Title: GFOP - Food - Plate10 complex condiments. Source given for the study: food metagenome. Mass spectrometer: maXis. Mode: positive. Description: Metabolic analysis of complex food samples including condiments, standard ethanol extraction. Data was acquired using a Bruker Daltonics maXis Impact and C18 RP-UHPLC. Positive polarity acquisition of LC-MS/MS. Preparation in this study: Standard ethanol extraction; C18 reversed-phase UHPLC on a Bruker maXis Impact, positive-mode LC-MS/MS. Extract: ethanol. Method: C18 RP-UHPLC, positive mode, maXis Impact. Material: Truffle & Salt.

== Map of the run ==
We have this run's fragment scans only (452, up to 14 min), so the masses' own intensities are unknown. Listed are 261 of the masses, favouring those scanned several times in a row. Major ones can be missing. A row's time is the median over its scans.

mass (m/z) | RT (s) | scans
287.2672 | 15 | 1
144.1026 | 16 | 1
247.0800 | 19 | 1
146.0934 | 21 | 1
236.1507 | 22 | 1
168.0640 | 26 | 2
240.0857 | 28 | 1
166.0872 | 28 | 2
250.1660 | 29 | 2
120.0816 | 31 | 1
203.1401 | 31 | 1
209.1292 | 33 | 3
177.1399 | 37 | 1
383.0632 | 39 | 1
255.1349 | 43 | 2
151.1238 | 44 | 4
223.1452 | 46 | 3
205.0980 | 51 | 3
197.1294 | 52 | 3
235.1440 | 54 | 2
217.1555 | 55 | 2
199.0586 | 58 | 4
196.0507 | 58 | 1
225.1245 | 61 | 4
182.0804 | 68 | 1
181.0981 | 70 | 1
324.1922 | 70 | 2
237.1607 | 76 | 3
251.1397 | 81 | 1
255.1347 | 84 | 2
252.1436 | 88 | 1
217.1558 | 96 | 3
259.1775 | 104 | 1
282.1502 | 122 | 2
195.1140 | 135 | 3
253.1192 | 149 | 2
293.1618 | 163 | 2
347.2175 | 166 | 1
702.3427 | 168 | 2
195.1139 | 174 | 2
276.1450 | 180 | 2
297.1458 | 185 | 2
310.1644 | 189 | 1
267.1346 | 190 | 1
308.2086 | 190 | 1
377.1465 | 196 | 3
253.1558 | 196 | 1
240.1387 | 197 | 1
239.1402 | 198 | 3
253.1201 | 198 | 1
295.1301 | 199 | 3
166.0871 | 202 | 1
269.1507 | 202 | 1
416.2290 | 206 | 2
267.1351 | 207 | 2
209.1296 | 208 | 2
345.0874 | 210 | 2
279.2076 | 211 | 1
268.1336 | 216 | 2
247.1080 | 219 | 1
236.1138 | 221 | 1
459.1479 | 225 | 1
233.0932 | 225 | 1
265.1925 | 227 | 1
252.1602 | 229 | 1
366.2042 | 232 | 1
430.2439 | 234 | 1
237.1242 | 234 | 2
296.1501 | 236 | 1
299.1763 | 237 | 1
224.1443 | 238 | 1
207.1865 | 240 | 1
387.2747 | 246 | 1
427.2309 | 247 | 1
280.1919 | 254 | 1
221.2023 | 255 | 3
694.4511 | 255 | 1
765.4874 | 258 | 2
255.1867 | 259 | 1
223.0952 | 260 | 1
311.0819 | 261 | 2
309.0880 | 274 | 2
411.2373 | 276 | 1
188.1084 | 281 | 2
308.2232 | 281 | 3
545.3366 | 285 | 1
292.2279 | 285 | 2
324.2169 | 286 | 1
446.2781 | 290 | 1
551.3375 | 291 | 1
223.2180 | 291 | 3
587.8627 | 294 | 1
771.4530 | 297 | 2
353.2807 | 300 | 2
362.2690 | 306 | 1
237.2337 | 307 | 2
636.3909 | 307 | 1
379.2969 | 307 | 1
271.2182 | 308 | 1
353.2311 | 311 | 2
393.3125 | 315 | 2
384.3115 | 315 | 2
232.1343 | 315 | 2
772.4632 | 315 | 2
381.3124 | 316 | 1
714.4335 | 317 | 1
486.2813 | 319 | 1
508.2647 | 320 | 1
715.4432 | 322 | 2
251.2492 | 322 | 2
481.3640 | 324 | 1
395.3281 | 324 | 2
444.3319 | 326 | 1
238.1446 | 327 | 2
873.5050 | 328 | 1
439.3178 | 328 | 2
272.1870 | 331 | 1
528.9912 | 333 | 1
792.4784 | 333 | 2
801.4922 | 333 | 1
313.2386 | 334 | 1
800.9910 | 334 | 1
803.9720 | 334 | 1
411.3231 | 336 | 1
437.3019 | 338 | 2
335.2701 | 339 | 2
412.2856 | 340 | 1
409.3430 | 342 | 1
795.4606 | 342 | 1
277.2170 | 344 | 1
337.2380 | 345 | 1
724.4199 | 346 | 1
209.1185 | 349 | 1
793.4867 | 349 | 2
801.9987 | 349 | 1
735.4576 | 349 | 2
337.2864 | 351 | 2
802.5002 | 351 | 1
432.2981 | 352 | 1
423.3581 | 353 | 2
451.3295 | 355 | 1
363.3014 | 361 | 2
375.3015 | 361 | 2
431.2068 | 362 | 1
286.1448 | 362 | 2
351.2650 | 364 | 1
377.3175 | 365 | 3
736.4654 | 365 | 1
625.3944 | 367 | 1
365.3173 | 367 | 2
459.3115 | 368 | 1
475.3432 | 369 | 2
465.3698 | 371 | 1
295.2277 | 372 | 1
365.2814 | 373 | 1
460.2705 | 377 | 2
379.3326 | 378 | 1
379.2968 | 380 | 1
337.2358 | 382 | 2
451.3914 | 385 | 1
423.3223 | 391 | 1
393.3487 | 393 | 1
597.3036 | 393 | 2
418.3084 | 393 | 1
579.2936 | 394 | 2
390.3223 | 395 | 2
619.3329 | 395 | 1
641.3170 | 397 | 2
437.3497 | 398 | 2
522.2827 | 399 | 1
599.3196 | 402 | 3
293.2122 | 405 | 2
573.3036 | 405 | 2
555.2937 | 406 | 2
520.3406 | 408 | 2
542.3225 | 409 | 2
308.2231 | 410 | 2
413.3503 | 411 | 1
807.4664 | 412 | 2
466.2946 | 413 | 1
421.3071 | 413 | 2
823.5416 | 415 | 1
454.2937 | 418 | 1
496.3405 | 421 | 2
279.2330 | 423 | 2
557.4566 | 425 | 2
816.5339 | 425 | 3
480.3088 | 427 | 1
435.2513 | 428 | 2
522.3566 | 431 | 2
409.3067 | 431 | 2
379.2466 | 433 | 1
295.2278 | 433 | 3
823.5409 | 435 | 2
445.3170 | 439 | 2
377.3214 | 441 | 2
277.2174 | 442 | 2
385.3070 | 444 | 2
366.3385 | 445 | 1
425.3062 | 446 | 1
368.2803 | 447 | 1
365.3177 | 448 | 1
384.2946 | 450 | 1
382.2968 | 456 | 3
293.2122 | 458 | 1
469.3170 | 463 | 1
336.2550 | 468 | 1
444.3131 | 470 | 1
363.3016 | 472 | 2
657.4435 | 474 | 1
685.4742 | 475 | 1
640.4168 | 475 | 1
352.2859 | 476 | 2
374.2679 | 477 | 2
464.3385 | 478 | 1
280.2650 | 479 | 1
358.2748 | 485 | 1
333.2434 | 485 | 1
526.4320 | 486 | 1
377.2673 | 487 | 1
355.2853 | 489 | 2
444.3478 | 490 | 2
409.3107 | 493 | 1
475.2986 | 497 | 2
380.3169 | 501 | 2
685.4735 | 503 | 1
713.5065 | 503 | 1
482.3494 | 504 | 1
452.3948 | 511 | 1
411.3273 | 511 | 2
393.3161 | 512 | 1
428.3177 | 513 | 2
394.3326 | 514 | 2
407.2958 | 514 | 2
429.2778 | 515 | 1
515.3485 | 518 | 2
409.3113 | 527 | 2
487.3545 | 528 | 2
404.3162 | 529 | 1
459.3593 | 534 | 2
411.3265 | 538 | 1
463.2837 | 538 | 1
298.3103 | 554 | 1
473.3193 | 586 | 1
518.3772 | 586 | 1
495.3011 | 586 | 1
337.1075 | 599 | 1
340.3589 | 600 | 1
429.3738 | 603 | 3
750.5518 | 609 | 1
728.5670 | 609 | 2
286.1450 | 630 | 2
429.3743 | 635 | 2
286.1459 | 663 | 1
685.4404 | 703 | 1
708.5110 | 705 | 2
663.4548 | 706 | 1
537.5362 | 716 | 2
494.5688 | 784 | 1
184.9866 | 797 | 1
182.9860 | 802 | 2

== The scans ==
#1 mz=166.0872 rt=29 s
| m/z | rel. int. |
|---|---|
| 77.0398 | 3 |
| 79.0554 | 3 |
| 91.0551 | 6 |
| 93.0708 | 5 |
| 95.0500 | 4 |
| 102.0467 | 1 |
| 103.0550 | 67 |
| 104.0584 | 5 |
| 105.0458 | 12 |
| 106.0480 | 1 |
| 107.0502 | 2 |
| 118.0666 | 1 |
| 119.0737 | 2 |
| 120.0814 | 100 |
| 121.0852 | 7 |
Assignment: Level 2: Phenylalanine | C9H11NO2 | [M+H]+ | NC(Cc1ccccc1)C(=O)O. Class: Organic acids and derivatives / Carboxylic acids and derivatives.
Peak formulas, by exact mass: 79.0554 = C6H7+ (piece *c1ccccc1) | 91.0551 = C7H7+ benzyl/tropylium | 93.0708 = C7H9+ (piece *Cc1ccccc1) | 95.0500 = C6H7O+ (loss of C3H5NO) | 103.0550 = C8H7+ (loss of CH5NO2) | 118.0666 = C8H8N+ (loss of CH4O2) | 120.0814 = C8H10N+ phenylalanine immonium

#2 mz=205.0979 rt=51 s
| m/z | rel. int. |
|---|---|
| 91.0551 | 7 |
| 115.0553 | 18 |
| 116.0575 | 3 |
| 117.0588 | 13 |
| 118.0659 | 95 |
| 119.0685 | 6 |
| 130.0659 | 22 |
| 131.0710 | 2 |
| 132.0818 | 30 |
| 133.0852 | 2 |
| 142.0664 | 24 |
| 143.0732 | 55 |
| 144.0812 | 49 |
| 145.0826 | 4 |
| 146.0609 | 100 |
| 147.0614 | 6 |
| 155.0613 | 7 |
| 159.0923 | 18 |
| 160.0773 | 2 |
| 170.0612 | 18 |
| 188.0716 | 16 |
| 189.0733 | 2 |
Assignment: Neutral formula C11H12N2O2 ([M+H]+); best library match Tryptophan, SMILES NC(Cc1c[nH]c2ccccc12)C(=O)O. Compound class: Organoheterocyclic compounds > Indoles and derivatives.
Peak formulas, by exact mass: 91.0551 = C7H7+ | 115.0553 = C9H7+ (loss of C2H6N2O2) | 117.0588 = C8H7N+• | 118.0659 = C8H8N+ (piece *c1c[nH]c2ccccc12) | 130.0659 = C9H8N+ indolylmethyl (quinolinium) | 132.0818 = C9H10N+ (piece *Cc1c[nH]c2ccccc12) | 142.0664 = C10H8N+ (loss of CH5NO2) | 143.0732 = C10H9N+• | 144.0812 = C10H10N+ (loss of CH3NO2) | 146.0609 = C9H8NO+ (loss of C2H5NO) | 159.0923 = C10H11N2+ tryptophan immonium | 170.0612 = C11H8NO+ (loss of H2O + NH3) | 188.0716 = C11H10NO2+ (loss of NH3)

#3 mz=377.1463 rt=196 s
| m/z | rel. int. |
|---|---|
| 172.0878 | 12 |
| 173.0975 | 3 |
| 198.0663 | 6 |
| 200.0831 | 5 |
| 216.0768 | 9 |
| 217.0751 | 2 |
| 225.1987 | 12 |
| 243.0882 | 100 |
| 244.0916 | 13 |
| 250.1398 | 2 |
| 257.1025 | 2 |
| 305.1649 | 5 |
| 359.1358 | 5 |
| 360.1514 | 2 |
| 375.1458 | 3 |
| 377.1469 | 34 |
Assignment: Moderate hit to Riboflavin, Cc1cc2nc3c(=O)[nH]c(=O)nc-3n(CC(O)C(O)C(O)CO)c2cc1C; C17H20N4O6 as [M+H]+. The formula is firmer than the structure. Belongs to Pteridines and derivatives.
Peak formulas, by exact mass: 172.0878 = C10H10N3+ | 198.0663 = C11H8N3O+ | 200.0831 = C11H10N3O+ | 359.1358 = C17H19N4O5+ (loss of H2O) | 377.1469 = C17H21N4O6+ precursor

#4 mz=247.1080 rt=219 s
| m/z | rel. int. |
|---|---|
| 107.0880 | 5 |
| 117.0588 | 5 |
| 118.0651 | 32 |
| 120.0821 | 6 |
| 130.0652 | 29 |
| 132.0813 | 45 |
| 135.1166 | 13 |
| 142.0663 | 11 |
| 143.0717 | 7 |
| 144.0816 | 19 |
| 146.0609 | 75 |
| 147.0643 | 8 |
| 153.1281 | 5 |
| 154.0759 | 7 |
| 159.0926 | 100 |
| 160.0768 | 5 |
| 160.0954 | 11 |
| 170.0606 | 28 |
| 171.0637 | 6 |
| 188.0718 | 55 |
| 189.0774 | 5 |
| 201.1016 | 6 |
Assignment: [M+H]+ of N-Acetyltryptophan (C13H14N2O3); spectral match. CC(O)=NC(Cc1c[nH]c2ccccc12)C(=O)O. (Organic acids and derivatives / Carboxylic acids and derivatives).
Peak formulas, by exact mass: 118.0651 = C8H8N+ (piece *c1c[nH]c2ccccc12) | 130.0652 = C9H8N+ indolylmethyl (quinolinium) | 132.0813 = C9H10N+ (piece *Cc1c[nH]c2ccccc12) | 142.0663 = C10H8N+ | 143.0717 = C7H11O3+ | 144.0816 = C10H10N+ | 146.0609 = C9H8NO+ | 159.0926 = C10H11N2+ tryptophan immonium | 160.0768 = C10H10NO+ (loss of C3H5NO2) | 170.0606 = C11H8NO+ (loss of C2H7NO2) | 188.0718 = C11H10NO2+ (piece *C(Cc1c[nH]c2ccccc12)C(=O)O)

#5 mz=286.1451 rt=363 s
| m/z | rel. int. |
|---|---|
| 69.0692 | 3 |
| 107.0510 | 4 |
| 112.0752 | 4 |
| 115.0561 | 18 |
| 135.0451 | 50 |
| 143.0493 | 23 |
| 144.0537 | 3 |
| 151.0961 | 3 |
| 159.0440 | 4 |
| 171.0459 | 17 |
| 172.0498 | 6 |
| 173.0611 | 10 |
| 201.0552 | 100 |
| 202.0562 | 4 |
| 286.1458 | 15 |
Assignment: [M+H]+, C17H19NO3, O=C(C=CC=Cc1ccc2c(c1)OCO2)N1CCCCC1, Piperine [level 2]. Class: Alkaloids and derivatives.
Peak formulas, by exact mass: 135.0451 = C8H7O2+ | 143.0493 = C10H7O+ | 171.0459 = C11H7O2+ | 173.0611 = C11H9O2+ (piece *C=CC=Cc1ccc2c(c1)OCO2) | 201.0552 = C12H9O3+ (piece *C(=O)C=CC=Cc1ccc2c(c1)OCO2) | 286.1458 = C17H20NO3+ precursor

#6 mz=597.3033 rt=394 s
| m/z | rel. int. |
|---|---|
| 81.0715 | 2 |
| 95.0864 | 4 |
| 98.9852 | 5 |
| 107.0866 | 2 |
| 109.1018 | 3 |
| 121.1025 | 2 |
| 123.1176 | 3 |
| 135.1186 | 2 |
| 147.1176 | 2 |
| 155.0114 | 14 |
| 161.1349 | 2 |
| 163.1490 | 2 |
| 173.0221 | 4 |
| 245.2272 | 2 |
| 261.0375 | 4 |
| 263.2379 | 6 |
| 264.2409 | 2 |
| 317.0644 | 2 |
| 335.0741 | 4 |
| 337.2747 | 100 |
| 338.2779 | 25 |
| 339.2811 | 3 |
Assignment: Tentatively the lipid LPI 18:2 (C27H49O12P, [M+H]+). (p = 0.67).
Peak formulas, by exact mass: 98.9852 = H4O4P+ | 155.0114 = C3H8O5P+ | 173.0221 = C3H10O6P+ | 261.0375 = C6H14O9P+ | 263.2379 = C18H31O+ | 337.2747 = C21H37O3+

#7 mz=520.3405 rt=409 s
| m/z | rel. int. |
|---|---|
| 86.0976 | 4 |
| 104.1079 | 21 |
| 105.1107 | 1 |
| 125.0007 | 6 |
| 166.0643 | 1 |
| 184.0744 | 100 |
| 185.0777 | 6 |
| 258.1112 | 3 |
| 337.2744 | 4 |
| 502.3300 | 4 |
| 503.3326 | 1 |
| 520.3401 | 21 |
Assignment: Fragments are those of a lysophosphatidylcholine. Mass fits LPC 18:2, C26H50NO7P, as [M+H]+.
Peak formulas, by exact mass: 104.1079 = C5H14NO+ | 125.0007 = C2H6O4P+ | 184.0744 = C5H15NO4P+ | 502.3300 = C26H49NO6P+ (loss of H2O) | 520.3401 = C26H51NO7P+ precursor

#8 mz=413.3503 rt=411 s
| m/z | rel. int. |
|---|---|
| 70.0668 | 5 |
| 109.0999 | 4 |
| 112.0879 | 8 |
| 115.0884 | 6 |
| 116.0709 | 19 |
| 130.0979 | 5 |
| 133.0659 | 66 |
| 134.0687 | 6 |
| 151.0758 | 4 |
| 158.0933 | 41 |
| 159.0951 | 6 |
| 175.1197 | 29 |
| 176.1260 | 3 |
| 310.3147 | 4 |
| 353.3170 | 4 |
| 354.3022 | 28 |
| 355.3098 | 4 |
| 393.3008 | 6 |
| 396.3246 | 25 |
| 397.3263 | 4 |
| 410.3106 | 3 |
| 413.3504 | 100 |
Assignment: [M+H]+ of C22H44N4O3: C16:0 N-Acyl Arginine, CCCCCCCCCCCCCCCC(=O)NC(CCCN=C(N)N)C(=O)O, or an isomer much like it. (p = 0.90). Likely class: Carboxylic acids and derivatives.
Peak formulas, by exact mass: 112.0879 = C5H10N3+ | 115.0884 = C5H11N2O+ | 116.0709 = C5H10NO2+ | 130.0979 = C5H12N3O+ | 133.0659 = C9H9O+ | 151.0758 = C9H11O2+ | 158.0933 = C6H12N3O2+ | 175.1197 = C6H15N4O2+ | 353.3170 = C21H41N2O2+ (loss of CH4N2O) | 354.3022 = C21H40NO3+ (loss of CH5N3) | 355.3098 = C19H39N4O2+ (loss of C3H6O) | 396.3246 = C22H42N3O3+ (loss of NH3) | 413.3504 = C22H45N4O3+ precursor
Ranked candidates for C22H44N4O3 [M+H]+: C16:0 N-Acyl Arginine, CCCCCCCCCCCCCCCC(=O)NC(CCCN=C(N)N)C(=O)O, p=38% | not listed, p=62%

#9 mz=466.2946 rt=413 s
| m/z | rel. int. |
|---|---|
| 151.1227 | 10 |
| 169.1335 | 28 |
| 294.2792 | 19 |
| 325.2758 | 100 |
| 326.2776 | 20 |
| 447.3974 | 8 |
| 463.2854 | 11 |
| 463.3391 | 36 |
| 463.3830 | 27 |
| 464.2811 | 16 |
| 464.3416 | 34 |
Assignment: Level 3: LPE 17:1 | C22H44NO7P | [M+H]+.
Peak formulas, by exact mass: 294.2792 = C19H36NO+ | 325.2758 = C20H37O3+

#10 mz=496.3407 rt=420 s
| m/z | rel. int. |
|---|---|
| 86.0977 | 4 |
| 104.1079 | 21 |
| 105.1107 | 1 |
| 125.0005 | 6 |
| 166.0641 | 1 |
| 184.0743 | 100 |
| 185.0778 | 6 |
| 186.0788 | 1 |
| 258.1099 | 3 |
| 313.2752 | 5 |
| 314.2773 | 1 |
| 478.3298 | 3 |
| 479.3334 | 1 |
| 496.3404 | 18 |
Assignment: [M+H]+ of LPC 16:0, C24H50NO7P (rule-based lipid annotation).
Peak formulas, by exact mass: 86.0977 = C5H12N+ | 104.1079 = C5H14NO+ | 125.0005 = C2H6O4P+ | 184.0743 = C5H15NO4P+ | 313.2752 = C19H37O3+ | 496.3404 = C24H51NO7P+ precursor

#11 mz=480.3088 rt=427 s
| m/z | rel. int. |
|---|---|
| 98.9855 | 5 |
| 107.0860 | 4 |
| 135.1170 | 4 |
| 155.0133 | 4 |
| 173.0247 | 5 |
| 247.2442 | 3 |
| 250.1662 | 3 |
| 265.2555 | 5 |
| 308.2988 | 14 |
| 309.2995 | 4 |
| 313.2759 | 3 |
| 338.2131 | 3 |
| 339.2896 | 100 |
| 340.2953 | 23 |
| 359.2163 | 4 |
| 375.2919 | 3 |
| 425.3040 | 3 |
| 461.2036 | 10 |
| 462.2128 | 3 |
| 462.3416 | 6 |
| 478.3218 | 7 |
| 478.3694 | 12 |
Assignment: lysophosphatidylethanolamine; LPE 18:1; C23H46NO7P; [M+H]+.
Peak formulas, by exact mass: 98.9855 = H4O4P+ | 107.0860 = C8H11+ | 265.2555 = C18H33O+ | 308.2988 = C20H38NO+ | 339.2896 = C21H39O3+

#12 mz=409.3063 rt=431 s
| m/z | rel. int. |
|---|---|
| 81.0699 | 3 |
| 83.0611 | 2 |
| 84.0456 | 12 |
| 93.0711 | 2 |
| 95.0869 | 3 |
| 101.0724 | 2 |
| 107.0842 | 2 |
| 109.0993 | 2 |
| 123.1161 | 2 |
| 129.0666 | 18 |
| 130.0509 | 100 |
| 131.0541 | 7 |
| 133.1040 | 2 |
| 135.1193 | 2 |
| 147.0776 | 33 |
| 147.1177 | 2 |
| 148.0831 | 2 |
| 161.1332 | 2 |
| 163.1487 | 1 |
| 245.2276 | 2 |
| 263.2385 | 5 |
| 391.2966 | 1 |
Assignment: Tentatively the lipid FA 18:2 amide of glutamine (C23H40N2O4, [M+H]+). (p = 0.53).
Peak formulas, by exact mass: 84.0456 = C4H6NO+ | 129.0666 = C5H9N2O2+ | 130.0509 = C5H8NO3+ | 147.0776 = C5H11N2O3+ | 263.2385 = C18H31O+

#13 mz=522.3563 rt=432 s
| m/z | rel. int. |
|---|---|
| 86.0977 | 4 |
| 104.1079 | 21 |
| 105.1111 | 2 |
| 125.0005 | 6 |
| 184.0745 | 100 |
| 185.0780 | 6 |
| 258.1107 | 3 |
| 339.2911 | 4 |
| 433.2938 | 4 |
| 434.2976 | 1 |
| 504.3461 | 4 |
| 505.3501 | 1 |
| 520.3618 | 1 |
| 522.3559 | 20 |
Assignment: LPC 18:1, C26H52NO7P, [M+H]+; lysophosphatidylcholine by its class-specific fragments. Double-bond position and branching are not determined.
Peak formulas, by exact mass: 104.1079 = C5H14NO+ | 125.0005 = C2H6O4P+ | 184.0745 = C5H15NO4P+ | 504.3461 = C26H51NO6P+ (loss of H2O) | 522.3559 = C26H53NO7P+ precursor

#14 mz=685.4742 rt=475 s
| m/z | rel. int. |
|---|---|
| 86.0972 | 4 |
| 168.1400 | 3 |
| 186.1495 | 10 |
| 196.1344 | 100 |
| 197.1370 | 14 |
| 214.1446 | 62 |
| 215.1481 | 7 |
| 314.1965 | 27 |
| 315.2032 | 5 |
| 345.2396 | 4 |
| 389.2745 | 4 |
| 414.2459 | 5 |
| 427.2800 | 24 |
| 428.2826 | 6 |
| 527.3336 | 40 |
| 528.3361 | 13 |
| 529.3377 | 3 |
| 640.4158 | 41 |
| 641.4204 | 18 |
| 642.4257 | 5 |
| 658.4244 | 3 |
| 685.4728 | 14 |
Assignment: [M+NH4]+ of C35H61N3O9; a weak lead is Enniatin I, CCC(C)C1OC(=O)C(C(C)C)N(C)C(=O)C(C(C)C)OC(=O)C(C(C)C)N(C)C(=O)C(C(C)CC)OC(=O)C(C(C)C)N(C)C1=O or something close to it. (p = 0.52). Likely class: Peptidomimetics.
Peak formulas, by exact mass: 86.0972 = C5H12N+ | 186.1495 = C10H20NO2+ | 196.1344 = C11H18NO2+ | 214.1446 = C11H20NO3+ | 315.2032 = C14H27N4O4+ | 414.2459 = C16H36N3O9+ | 427.2800 = C17H39N4O8+ | 527.3336 = C27H47N2O8+ | 685.4728 = C35H65N4O9+ precursor

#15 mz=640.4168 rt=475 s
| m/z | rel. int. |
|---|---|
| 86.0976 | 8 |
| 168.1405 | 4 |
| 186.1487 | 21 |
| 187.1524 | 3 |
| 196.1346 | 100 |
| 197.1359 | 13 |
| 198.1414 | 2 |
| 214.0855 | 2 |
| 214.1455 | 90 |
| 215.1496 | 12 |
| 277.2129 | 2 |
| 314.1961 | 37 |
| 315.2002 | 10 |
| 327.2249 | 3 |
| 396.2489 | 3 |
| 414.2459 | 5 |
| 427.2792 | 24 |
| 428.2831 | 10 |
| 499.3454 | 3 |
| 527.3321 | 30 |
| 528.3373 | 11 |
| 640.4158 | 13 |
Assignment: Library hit: Enniatin B; C33H57N3O9; [M+H]+; CC(C)C1OC(=O)C(C(C)C)N(C)C(=O)C(C(C)C)OC(=O)C(C(C)C)N(C)C(=O)C(C(C)C)OC(=O)C(C(C)C)N(C)C1=O. Compound class: Peptidomimetics.
Peak formulas, by exact mass: 86.0976 = C5H12N+ | 168.1405 = C10H18NO+ | 196.1346 = C11H18NO2+ | 214.1455 = C11H20NO3+ | 314.1961 = C11H28N3O7+ | 414.2459 = C16H36N3O9+ | 640.4158 = C33H58N3O9+ precursor

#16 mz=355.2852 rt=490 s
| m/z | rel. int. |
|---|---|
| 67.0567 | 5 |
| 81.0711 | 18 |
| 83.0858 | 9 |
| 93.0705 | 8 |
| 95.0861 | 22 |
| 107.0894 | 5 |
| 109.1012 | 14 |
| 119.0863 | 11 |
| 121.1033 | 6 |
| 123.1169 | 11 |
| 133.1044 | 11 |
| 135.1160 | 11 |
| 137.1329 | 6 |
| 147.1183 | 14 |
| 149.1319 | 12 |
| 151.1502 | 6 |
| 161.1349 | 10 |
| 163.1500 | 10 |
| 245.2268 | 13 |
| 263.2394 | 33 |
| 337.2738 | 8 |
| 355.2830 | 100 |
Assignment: C21H38O4, seen as [M+H]+: MG 18:2. Compound class: monoacylglycerol.
Peak formulas, by exact mass: 81.0711 = C6H9+ | 83.0858 = C6H11+ | 93.0705 = C7H9+ | 95.0861 = C7H11+ | 109.1012 = C8H13+ | 119.0863 = C9H11+ | 123.1169 = C9H15+ | 137.1329 = C10H17+ | 147.1183 = C11H15+ | 151.1502 = C11H19+ | 163.1500 = C12H19+ | 245.2268 = C18H29+ | 263.2394 = C18H31O+ (loss of C3H8O3) | 337.2738 = C21H37O3+ (loss of H2O) | 355.2830 = C21H39O4+ precursor

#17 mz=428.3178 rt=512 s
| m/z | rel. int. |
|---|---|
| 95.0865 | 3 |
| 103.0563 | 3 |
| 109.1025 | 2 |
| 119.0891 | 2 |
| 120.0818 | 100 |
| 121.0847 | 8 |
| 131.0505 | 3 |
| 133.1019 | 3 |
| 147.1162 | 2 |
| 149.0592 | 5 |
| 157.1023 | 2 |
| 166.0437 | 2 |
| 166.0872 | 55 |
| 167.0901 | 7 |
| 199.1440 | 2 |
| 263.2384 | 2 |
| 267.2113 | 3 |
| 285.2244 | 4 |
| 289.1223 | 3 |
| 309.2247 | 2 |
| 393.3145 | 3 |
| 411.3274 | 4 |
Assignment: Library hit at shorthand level: FA 18:2 amide of phenylalanine | C27H41NO3 | [M+H]+. Compound class: N-acyl amide.
Peak formulas, by exact mass: 95.0865 = C7H11+ | 109.1025 = C8H13+ | 120.0818 = C8H10N+ | 131.0505 = C9H7O+ | 133.1019 = C10H13+ | 166.0872 = C9H12NO2+ | 263.2384 = C18H31O+

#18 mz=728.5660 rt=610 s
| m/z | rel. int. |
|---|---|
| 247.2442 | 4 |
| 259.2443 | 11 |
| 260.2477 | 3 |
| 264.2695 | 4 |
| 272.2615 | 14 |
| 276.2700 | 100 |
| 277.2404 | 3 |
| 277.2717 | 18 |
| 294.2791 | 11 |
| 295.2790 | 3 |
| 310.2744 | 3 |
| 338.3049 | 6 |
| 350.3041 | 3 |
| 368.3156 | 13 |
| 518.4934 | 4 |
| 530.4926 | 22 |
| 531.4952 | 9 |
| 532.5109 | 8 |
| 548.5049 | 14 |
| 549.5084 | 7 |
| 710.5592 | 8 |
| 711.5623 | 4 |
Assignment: [M+H]+ of HexCer 35:2;O3, C41H77NO9. (p = 0.96).
Peak formulas, by exact mass: 247.2442 = C18H31+ | 259.2443 = C19H31+ | 272.2615 = C16H34NO2+ | 276.2700 = C19H34N+ | 518.4934 = C34H64NO2+ | 532.5109 = C35H66NO2+ | 548.5049 = C35H66NO3+ | 710.5592 = C41H76NO8+ (loss of H2O)

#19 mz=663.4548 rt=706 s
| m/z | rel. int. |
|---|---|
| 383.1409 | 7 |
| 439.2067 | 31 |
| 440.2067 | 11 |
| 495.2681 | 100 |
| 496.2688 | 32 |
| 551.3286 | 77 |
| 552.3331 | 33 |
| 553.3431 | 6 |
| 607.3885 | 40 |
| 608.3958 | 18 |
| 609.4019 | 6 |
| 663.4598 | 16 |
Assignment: Putatively Tris(2,4-di-tert-butylphenyl)phosphate (C42H63O4P, [M+H]+): CC(C)(C)c1ccc(OP(=O)(Oc2ccc(C(C)(C)C)cc2C(C)(C)C)Oc2ccc(C(C)(C)C)cc2C(C)(C)C)c(C(C)(C)C)c1. (Organic acids and derivatives / Organic phosphoric acids and derivatives).
Peak formulas, by exact mass: 383.1409 = C22H24O4P+ | 439.2067 = C26H32O4P+ | 495.2681 = C30H40O4P+ | 551.3286 = C34H48O4P+ | 663.4598 = C42H64O4P+ precursor

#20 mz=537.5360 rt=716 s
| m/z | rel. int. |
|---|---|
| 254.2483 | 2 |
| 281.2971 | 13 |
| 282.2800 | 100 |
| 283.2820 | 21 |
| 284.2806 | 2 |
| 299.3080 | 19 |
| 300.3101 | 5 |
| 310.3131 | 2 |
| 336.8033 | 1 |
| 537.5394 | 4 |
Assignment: [M+H]+ of C34H68N2O2; a weak lead is N-[2-(hexadecanoylamino)ethyl]hexadecanamide, CCCCCCCCCCCCCCCC(=O)NCCNC(=O)CCCCCCCCCCCCCCC or something close to it. (p = 0.68). Likely class: Fatty Acyls.
Peak formulas, by exact mass: 281.2971 = C18H37N2+ | 282.2800 = C18H36NO+ | 299.3080 = C18H39N2O+ | 537.5394 = C34H69N2O2+ precursor

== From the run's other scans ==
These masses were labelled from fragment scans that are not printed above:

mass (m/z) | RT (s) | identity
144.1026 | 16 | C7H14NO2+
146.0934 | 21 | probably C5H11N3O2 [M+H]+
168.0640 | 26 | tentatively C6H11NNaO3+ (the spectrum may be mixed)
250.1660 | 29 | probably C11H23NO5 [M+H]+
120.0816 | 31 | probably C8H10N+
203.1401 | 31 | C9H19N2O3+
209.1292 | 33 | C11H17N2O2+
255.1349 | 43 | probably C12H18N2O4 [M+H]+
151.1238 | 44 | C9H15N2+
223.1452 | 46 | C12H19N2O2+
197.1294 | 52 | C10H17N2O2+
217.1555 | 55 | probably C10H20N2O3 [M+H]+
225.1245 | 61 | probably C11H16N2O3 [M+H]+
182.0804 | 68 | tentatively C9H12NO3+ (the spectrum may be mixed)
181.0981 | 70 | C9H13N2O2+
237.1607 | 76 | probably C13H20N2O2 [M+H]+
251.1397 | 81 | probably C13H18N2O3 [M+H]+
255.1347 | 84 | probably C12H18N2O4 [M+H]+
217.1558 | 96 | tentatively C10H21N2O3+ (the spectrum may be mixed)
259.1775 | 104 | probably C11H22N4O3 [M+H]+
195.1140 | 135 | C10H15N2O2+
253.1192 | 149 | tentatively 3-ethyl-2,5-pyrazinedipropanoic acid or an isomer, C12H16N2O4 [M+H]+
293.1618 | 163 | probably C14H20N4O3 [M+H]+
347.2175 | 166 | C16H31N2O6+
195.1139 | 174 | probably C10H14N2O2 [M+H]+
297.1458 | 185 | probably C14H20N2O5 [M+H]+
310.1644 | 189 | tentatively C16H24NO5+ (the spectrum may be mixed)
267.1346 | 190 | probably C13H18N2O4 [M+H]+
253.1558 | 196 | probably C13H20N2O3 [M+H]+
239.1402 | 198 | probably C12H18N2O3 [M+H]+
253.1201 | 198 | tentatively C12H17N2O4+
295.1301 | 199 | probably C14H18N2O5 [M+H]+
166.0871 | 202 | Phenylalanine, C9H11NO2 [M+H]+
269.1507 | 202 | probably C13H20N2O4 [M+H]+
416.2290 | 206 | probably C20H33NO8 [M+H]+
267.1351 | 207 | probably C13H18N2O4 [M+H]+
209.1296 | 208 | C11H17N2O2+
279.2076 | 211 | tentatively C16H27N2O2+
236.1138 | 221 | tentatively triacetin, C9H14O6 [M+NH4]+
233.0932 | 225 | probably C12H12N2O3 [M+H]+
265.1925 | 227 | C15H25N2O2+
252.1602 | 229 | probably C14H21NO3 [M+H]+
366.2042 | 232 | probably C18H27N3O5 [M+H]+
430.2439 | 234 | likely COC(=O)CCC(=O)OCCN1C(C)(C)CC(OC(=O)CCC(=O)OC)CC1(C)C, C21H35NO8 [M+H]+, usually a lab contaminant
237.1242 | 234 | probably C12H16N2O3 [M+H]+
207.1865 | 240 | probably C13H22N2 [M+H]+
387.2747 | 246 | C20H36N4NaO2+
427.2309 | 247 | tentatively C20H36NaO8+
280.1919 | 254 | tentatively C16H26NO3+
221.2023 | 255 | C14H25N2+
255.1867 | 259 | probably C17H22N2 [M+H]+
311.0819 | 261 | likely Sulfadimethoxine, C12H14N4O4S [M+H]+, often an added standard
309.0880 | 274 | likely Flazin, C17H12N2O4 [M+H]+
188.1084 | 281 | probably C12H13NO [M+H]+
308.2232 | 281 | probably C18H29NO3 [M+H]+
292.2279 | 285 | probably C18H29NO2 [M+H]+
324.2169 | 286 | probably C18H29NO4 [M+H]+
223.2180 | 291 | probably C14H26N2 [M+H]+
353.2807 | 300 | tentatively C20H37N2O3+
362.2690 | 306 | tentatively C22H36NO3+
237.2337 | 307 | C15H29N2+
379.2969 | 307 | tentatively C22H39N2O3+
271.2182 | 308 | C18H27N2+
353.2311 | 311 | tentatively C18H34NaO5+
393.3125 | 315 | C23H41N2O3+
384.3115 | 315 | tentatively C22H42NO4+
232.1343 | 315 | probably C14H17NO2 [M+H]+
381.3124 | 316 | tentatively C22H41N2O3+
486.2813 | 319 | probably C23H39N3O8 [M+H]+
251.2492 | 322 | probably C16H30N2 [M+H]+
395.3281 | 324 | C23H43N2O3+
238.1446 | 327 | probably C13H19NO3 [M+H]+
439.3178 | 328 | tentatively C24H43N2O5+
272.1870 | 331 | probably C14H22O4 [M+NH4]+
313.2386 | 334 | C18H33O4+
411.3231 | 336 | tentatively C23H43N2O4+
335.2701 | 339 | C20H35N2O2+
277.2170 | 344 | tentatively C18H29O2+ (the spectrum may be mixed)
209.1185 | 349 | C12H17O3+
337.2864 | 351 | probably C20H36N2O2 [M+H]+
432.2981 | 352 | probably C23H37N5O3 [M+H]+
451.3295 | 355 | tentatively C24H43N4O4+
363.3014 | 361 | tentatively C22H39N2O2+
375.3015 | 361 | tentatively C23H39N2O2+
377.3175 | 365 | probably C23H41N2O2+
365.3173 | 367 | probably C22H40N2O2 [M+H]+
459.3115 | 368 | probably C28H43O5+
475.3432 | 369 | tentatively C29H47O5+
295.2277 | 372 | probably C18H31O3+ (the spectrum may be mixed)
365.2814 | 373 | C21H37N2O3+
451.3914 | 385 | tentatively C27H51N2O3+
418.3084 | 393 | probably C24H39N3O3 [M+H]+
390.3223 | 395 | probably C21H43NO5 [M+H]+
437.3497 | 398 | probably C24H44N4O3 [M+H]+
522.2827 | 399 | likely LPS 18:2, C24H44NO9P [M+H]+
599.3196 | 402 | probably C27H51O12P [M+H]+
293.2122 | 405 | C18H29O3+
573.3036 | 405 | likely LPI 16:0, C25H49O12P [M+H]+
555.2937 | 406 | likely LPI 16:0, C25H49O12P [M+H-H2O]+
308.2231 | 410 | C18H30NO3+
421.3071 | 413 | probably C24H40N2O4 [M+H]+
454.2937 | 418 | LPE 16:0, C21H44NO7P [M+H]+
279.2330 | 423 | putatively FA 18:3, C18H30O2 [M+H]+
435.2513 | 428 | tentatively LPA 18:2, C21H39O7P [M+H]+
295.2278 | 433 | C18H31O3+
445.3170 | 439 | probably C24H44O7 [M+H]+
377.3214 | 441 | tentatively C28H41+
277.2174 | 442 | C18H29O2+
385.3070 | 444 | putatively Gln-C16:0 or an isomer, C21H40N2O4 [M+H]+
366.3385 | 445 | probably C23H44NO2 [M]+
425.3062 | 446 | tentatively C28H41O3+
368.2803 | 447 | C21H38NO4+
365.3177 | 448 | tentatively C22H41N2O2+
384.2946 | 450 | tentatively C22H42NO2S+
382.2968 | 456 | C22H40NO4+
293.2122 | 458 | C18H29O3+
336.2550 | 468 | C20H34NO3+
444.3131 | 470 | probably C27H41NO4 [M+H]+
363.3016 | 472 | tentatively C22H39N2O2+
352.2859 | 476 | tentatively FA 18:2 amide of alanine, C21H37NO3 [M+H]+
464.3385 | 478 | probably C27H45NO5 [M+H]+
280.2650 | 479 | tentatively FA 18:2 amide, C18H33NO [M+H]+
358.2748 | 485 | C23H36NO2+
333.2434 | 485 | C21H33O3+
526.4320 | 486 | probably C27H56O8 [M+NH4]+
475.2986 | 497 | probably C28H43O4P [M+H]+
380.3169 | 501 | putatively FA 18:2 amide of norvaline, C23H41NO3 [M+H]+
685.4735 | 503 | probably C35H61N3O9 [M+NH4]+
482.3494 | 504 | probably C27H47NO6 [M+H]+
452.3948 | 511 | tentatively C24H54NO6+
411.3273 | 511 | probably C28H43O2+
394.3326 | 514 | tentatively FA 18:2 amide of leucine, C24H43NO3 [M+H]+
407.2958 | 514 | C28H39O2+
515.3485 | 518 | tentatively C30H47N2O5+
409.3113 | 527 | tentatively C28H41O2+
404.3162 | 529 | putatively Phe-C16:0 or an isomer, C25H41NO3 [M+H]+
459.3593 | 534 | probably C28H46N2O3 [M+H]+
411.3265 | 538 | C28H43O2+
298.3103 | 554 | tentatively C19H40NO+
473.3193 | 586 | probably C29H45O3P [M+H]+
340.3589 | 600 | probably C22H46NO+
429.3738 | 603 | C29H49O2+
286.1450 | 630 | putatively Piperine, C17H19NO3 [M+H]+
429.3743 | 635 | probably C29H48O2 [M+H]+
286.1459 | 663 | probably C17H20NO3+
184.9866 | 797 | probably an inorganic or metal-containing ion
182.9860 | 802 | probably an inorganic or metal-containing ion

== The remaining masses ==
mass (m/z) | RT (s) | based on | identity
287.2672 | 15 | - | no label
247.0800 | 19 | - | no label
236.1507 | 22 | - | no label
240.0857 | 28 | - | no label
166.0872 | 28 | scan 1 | putatively Phenylalanine, C9H11NO2 [M+H]+
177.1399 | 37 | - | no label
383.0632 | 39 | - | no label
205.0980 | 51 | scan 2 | putatively Tryptophan, C11H12N2O2 [M+H]+
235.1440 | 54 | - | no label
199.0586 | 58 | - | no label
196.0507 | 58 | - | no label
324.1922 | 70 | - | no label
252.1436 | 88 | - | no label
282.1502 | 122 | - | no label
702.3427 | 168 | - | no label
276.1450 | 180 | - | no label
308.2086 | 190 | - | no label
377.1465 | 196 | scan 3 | tentatively Riboflavin or an isomer, C17H20N4O6 [M+H]+
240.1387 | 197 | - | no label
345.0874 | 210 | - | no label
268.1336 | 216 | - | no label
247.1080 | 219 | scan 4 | putatively N-Acetyltryptophan, C13H14N2O3 [M+H]+
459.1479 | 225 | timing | probably [2M+Na]+ of the molecule that gives 236.1138 (tentatively triacetin)
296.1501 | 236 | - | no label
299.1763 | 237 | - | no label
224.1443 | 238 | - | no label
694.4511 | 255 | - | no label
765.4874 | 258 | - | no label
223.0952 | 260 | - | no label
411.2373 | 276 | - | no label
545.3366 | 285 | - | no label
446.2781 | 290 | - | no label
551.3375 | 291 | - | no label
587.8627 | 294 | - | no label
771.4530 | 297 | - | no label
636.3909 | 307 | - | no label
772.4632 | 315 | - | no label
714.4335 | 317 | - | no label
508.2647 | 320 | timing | probably [M+Na]+ of the molecule that gives 486.2813 (C23H39N3O8)
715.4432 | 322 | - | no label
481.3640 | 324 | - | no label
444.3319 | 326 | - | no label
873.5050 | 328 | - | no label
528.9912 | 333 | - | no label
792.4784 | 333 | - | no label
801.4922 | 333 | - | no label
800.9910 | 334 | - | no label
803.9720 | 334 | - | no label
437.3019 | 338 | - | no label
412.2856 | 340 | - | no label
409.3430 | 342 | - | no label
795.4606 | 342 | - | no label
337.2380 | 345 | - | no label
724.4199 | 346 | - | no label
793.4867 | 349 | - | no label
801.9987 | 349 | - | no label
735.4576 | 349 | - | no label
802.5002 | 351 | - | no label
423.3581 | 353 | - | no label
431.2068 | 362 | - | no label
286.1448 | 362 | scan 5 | putatively Piperine, C17H19NO3 [M+H]+
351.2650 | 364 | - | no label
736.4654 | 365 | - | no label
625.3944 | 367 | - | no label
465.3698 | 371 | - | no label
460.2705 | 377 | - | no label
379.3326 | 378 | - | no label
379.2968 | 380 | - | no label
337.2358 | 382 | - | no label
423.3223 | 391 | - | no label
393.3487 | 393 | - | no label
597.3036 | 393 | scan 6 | tentatively LPI 18:2, C27H49O12P [M+H]+
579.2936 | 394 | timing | probably [M+H-H2O]+ of the molecule that gives 597.3036 (tentatively LPI 18:2)
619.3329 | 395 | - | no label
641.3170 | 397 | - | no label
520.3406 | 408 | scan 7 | LPC 18:2, C26H50NO7P [M+H]+
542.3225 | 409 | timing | probably [M+Na]+ of the molecule that gives 520.3406 (LPC 18:2)
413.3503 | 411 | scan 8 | C16:0 N-Acyl Arginine or an isomer, C22H44N4O3 [M+H]+
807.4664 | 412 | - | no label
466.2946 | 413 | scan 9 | LPE 17:1, C22H44NO7P [M+H]+
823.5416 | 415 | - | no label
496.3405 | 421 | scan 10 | LPC 16:0, C24H50NO7P [M+H]+
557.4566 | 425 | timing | probably [2M+H]+ of the molecule that gives 279.2330 (putatively FA 18:3)
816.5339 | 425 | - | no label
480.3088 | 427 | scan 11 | LPE 18:1, C23H46NO7P [M+H]+
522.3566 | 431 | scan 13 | LPC 18:1, C26H52NO7P [M+H]+
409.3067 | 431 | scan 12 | tentatively FA 18:2 amide of glutamine, C23H40N2O4 [M+H]+
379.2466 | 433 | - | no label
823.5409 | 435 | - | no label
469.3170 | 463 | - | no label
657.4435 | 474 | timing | probably [M+NH4]+ of the molecule that gives 640.4168 (putatively Enniatin B)
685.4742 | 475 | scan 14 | tentatively Enniatin I or an isomer, C35H61N3O9 [M+NH4]+
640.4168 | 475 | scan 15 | putatively Enniatin B, C33H57N3O9 [M+H]+
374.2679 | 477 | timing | probably [M+Na]+ of the molecule that gives 352.2859 (tentatively FA 18:2 amide of alanine)
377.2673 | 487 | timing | probably [M+Na]+ of the molecule that gives 355.2853 (putatively MG 18:2)
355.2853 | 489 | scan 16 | putatively MG 18:2, C21H38O4 [M+H]+
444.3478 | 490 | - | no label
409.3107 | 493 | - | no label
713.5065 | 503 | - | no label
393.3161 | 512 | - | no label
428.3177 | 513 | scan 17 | putatively FA 18:2 amide of phenylalanine, C27H41NO3 [M+H]+
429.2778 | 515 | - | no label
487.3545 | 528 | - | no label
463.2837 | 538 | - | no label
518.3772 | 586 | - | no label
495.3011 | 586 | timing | probably [M+Na]+ of the molecule that gives 473.3193 (C29H45O3P)
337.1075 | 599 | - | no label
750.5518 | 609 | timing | probably [M+Na]+ of the molecule that gives 728.5670 (HexCer 35:2;O3)
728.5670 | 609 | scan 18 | HexCer 35:2;O3, C41H77NO9 [M+H]+
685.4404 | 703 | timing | probably [M+Na]+ of the molecule that gives 663.4548 (putatively Tris(2,4-di-tert-butylphenyl)phosphate), usually a lab contaminant
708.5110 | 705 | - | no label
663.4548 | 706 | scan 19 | putatively Tris(2,4-di-tert-butylphenyl)phosphate, C42H63O4P [M+H]+, usually a lab contaminant
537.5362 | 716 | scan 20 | tentatively N-[2-(hexadecanoylamino)ethyl]hexadecanamide or an isomer, C34H68N2O2 [M+H]+, usually a lab contaminant
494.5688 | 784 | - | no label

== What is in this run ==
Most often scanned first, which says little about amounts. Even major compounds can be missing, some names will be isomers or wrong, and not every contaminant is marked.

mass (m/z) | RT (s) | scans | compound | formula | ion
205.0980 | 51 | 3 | putatively Tryptophan | C11H12N2O2 | [M+H]+
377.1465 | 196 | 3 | tentatively Riboflavin or an isomer | C17H20N4O6 | [M+H]+
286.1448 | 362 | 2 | putatively Piperine | C17H19NO3 | [M+H]+
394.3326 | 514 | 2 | tentatively FA 18:2 amide of leucine | C24H43NO3 | [M+H]+
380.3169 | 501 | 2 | putatively FA 18:2 amide of norvaline | C23H41NO3 | [M+H]+
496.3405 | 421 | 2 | LPC 16:0 | C24H50NO7P | [M+H]+
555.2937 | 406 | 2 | likely LPI 16:0 | C25H49O12P | [M+H-H2O]+
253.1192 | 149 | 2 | tentatively 3-ethyl-2,5-pyrazinedipropanoic acid or an isomer | C12H16N2O4 | [M+H]+
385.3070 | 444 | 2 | putatively Gln-C16:0 or an isomer | C21H40N2O4 | [M+H]+
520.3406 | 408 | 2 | LPC 18:2 | C26H50NO7P | [M+H]+
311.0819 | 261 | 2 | likely Sulfadimethoxine, often an added standard | C12H14N4O4S | [M+H]+
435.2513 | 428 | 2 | tentatively LPA 18:2 | C21H39O7P | [M+H]+
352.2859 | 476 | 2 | tentatively FA 18:2 amide of alanine | C21H37NO3 | [M+H]+
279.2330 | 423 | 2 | putatively FA 18:3 | C18H30O2 | [M+H]+
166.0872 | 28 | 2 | putatively Phenylalanine | C9H11NO2 | [M+H]+
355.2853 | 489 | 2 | putatively MG 18:2 | C21H38O4 | [M+H]+
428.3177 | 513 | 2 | putatively FA 18:2 amide of phenylalanine | C27H41NO3 | [M+H]+
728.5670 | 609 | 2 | HexCer 35:2;O3 | C41H77NO9 | [M+H]+
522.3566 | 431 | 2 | LPC 18:1 | C26H52NO7P | [M+H]+
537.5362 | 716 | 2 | tentatively N-[2-(hexadecanoylamino)ethyl]hexadecanamide or an isomer, usually a lab contaminant | C34H68N2O2 | [M+H]+
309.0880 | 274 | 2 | likely Flazin | C17H12N2O4 | [M+H]+
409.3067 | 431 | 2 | tentatively FA 18:2 amide of glutamine | C23H40N2O4 | [M+H]+
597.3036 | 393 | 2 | tentatively LPI 18:2 | C27H49O12P | [M+H]+
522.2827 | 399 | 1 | likely LPS 18:2 | C24H44NO9P | [M+H]+
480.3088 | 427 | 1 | LPE 18:1 | C23H46NO7P | [M+H]+
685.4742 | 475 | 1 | tentatively Enniatin I or an isomer | C35H61N3O9 | [M+NH4]+
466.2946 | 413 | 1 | LPE 17:1 | C22H44NO7P | [M+H]+
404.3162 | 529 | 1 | putatively Phe-C16:0 or an isomer | C25H41NO3 | [M+H]+
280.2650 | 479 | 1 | tentatively FA 18:2 amide | C18H33NO | [M+H]+
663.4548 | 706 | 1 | putatively Tris(2,4-di-tert-butylphenyl)phosphate, usually a lab contaminant | C42H63O4P | [M+H]+
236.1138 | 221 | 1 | tentatively triacetin | C9H14O6 | [M+NH4]+
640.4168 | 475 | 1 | putatively Enniatin B | C33H57N3O9 | [M+H]+
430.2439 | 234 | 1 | likely COC(=O)CCC(=O)OCCN1C(C)(C)CC(OC(=O)CCC(=O)OC)CC1(C)C, usually a lab contaminant | C21H35NO8 | [M+H]+
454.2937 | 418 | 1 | LPE 16:0 | C21H44NO7P | [M+H]+
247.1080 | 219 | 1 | putatively N-Acetyltryptophan | C13H14N2O3 | [M+H]+
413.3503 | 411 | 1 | C16:0 N-Acyl Arginine or an isomer | C22H44N4O3 | [M+H]+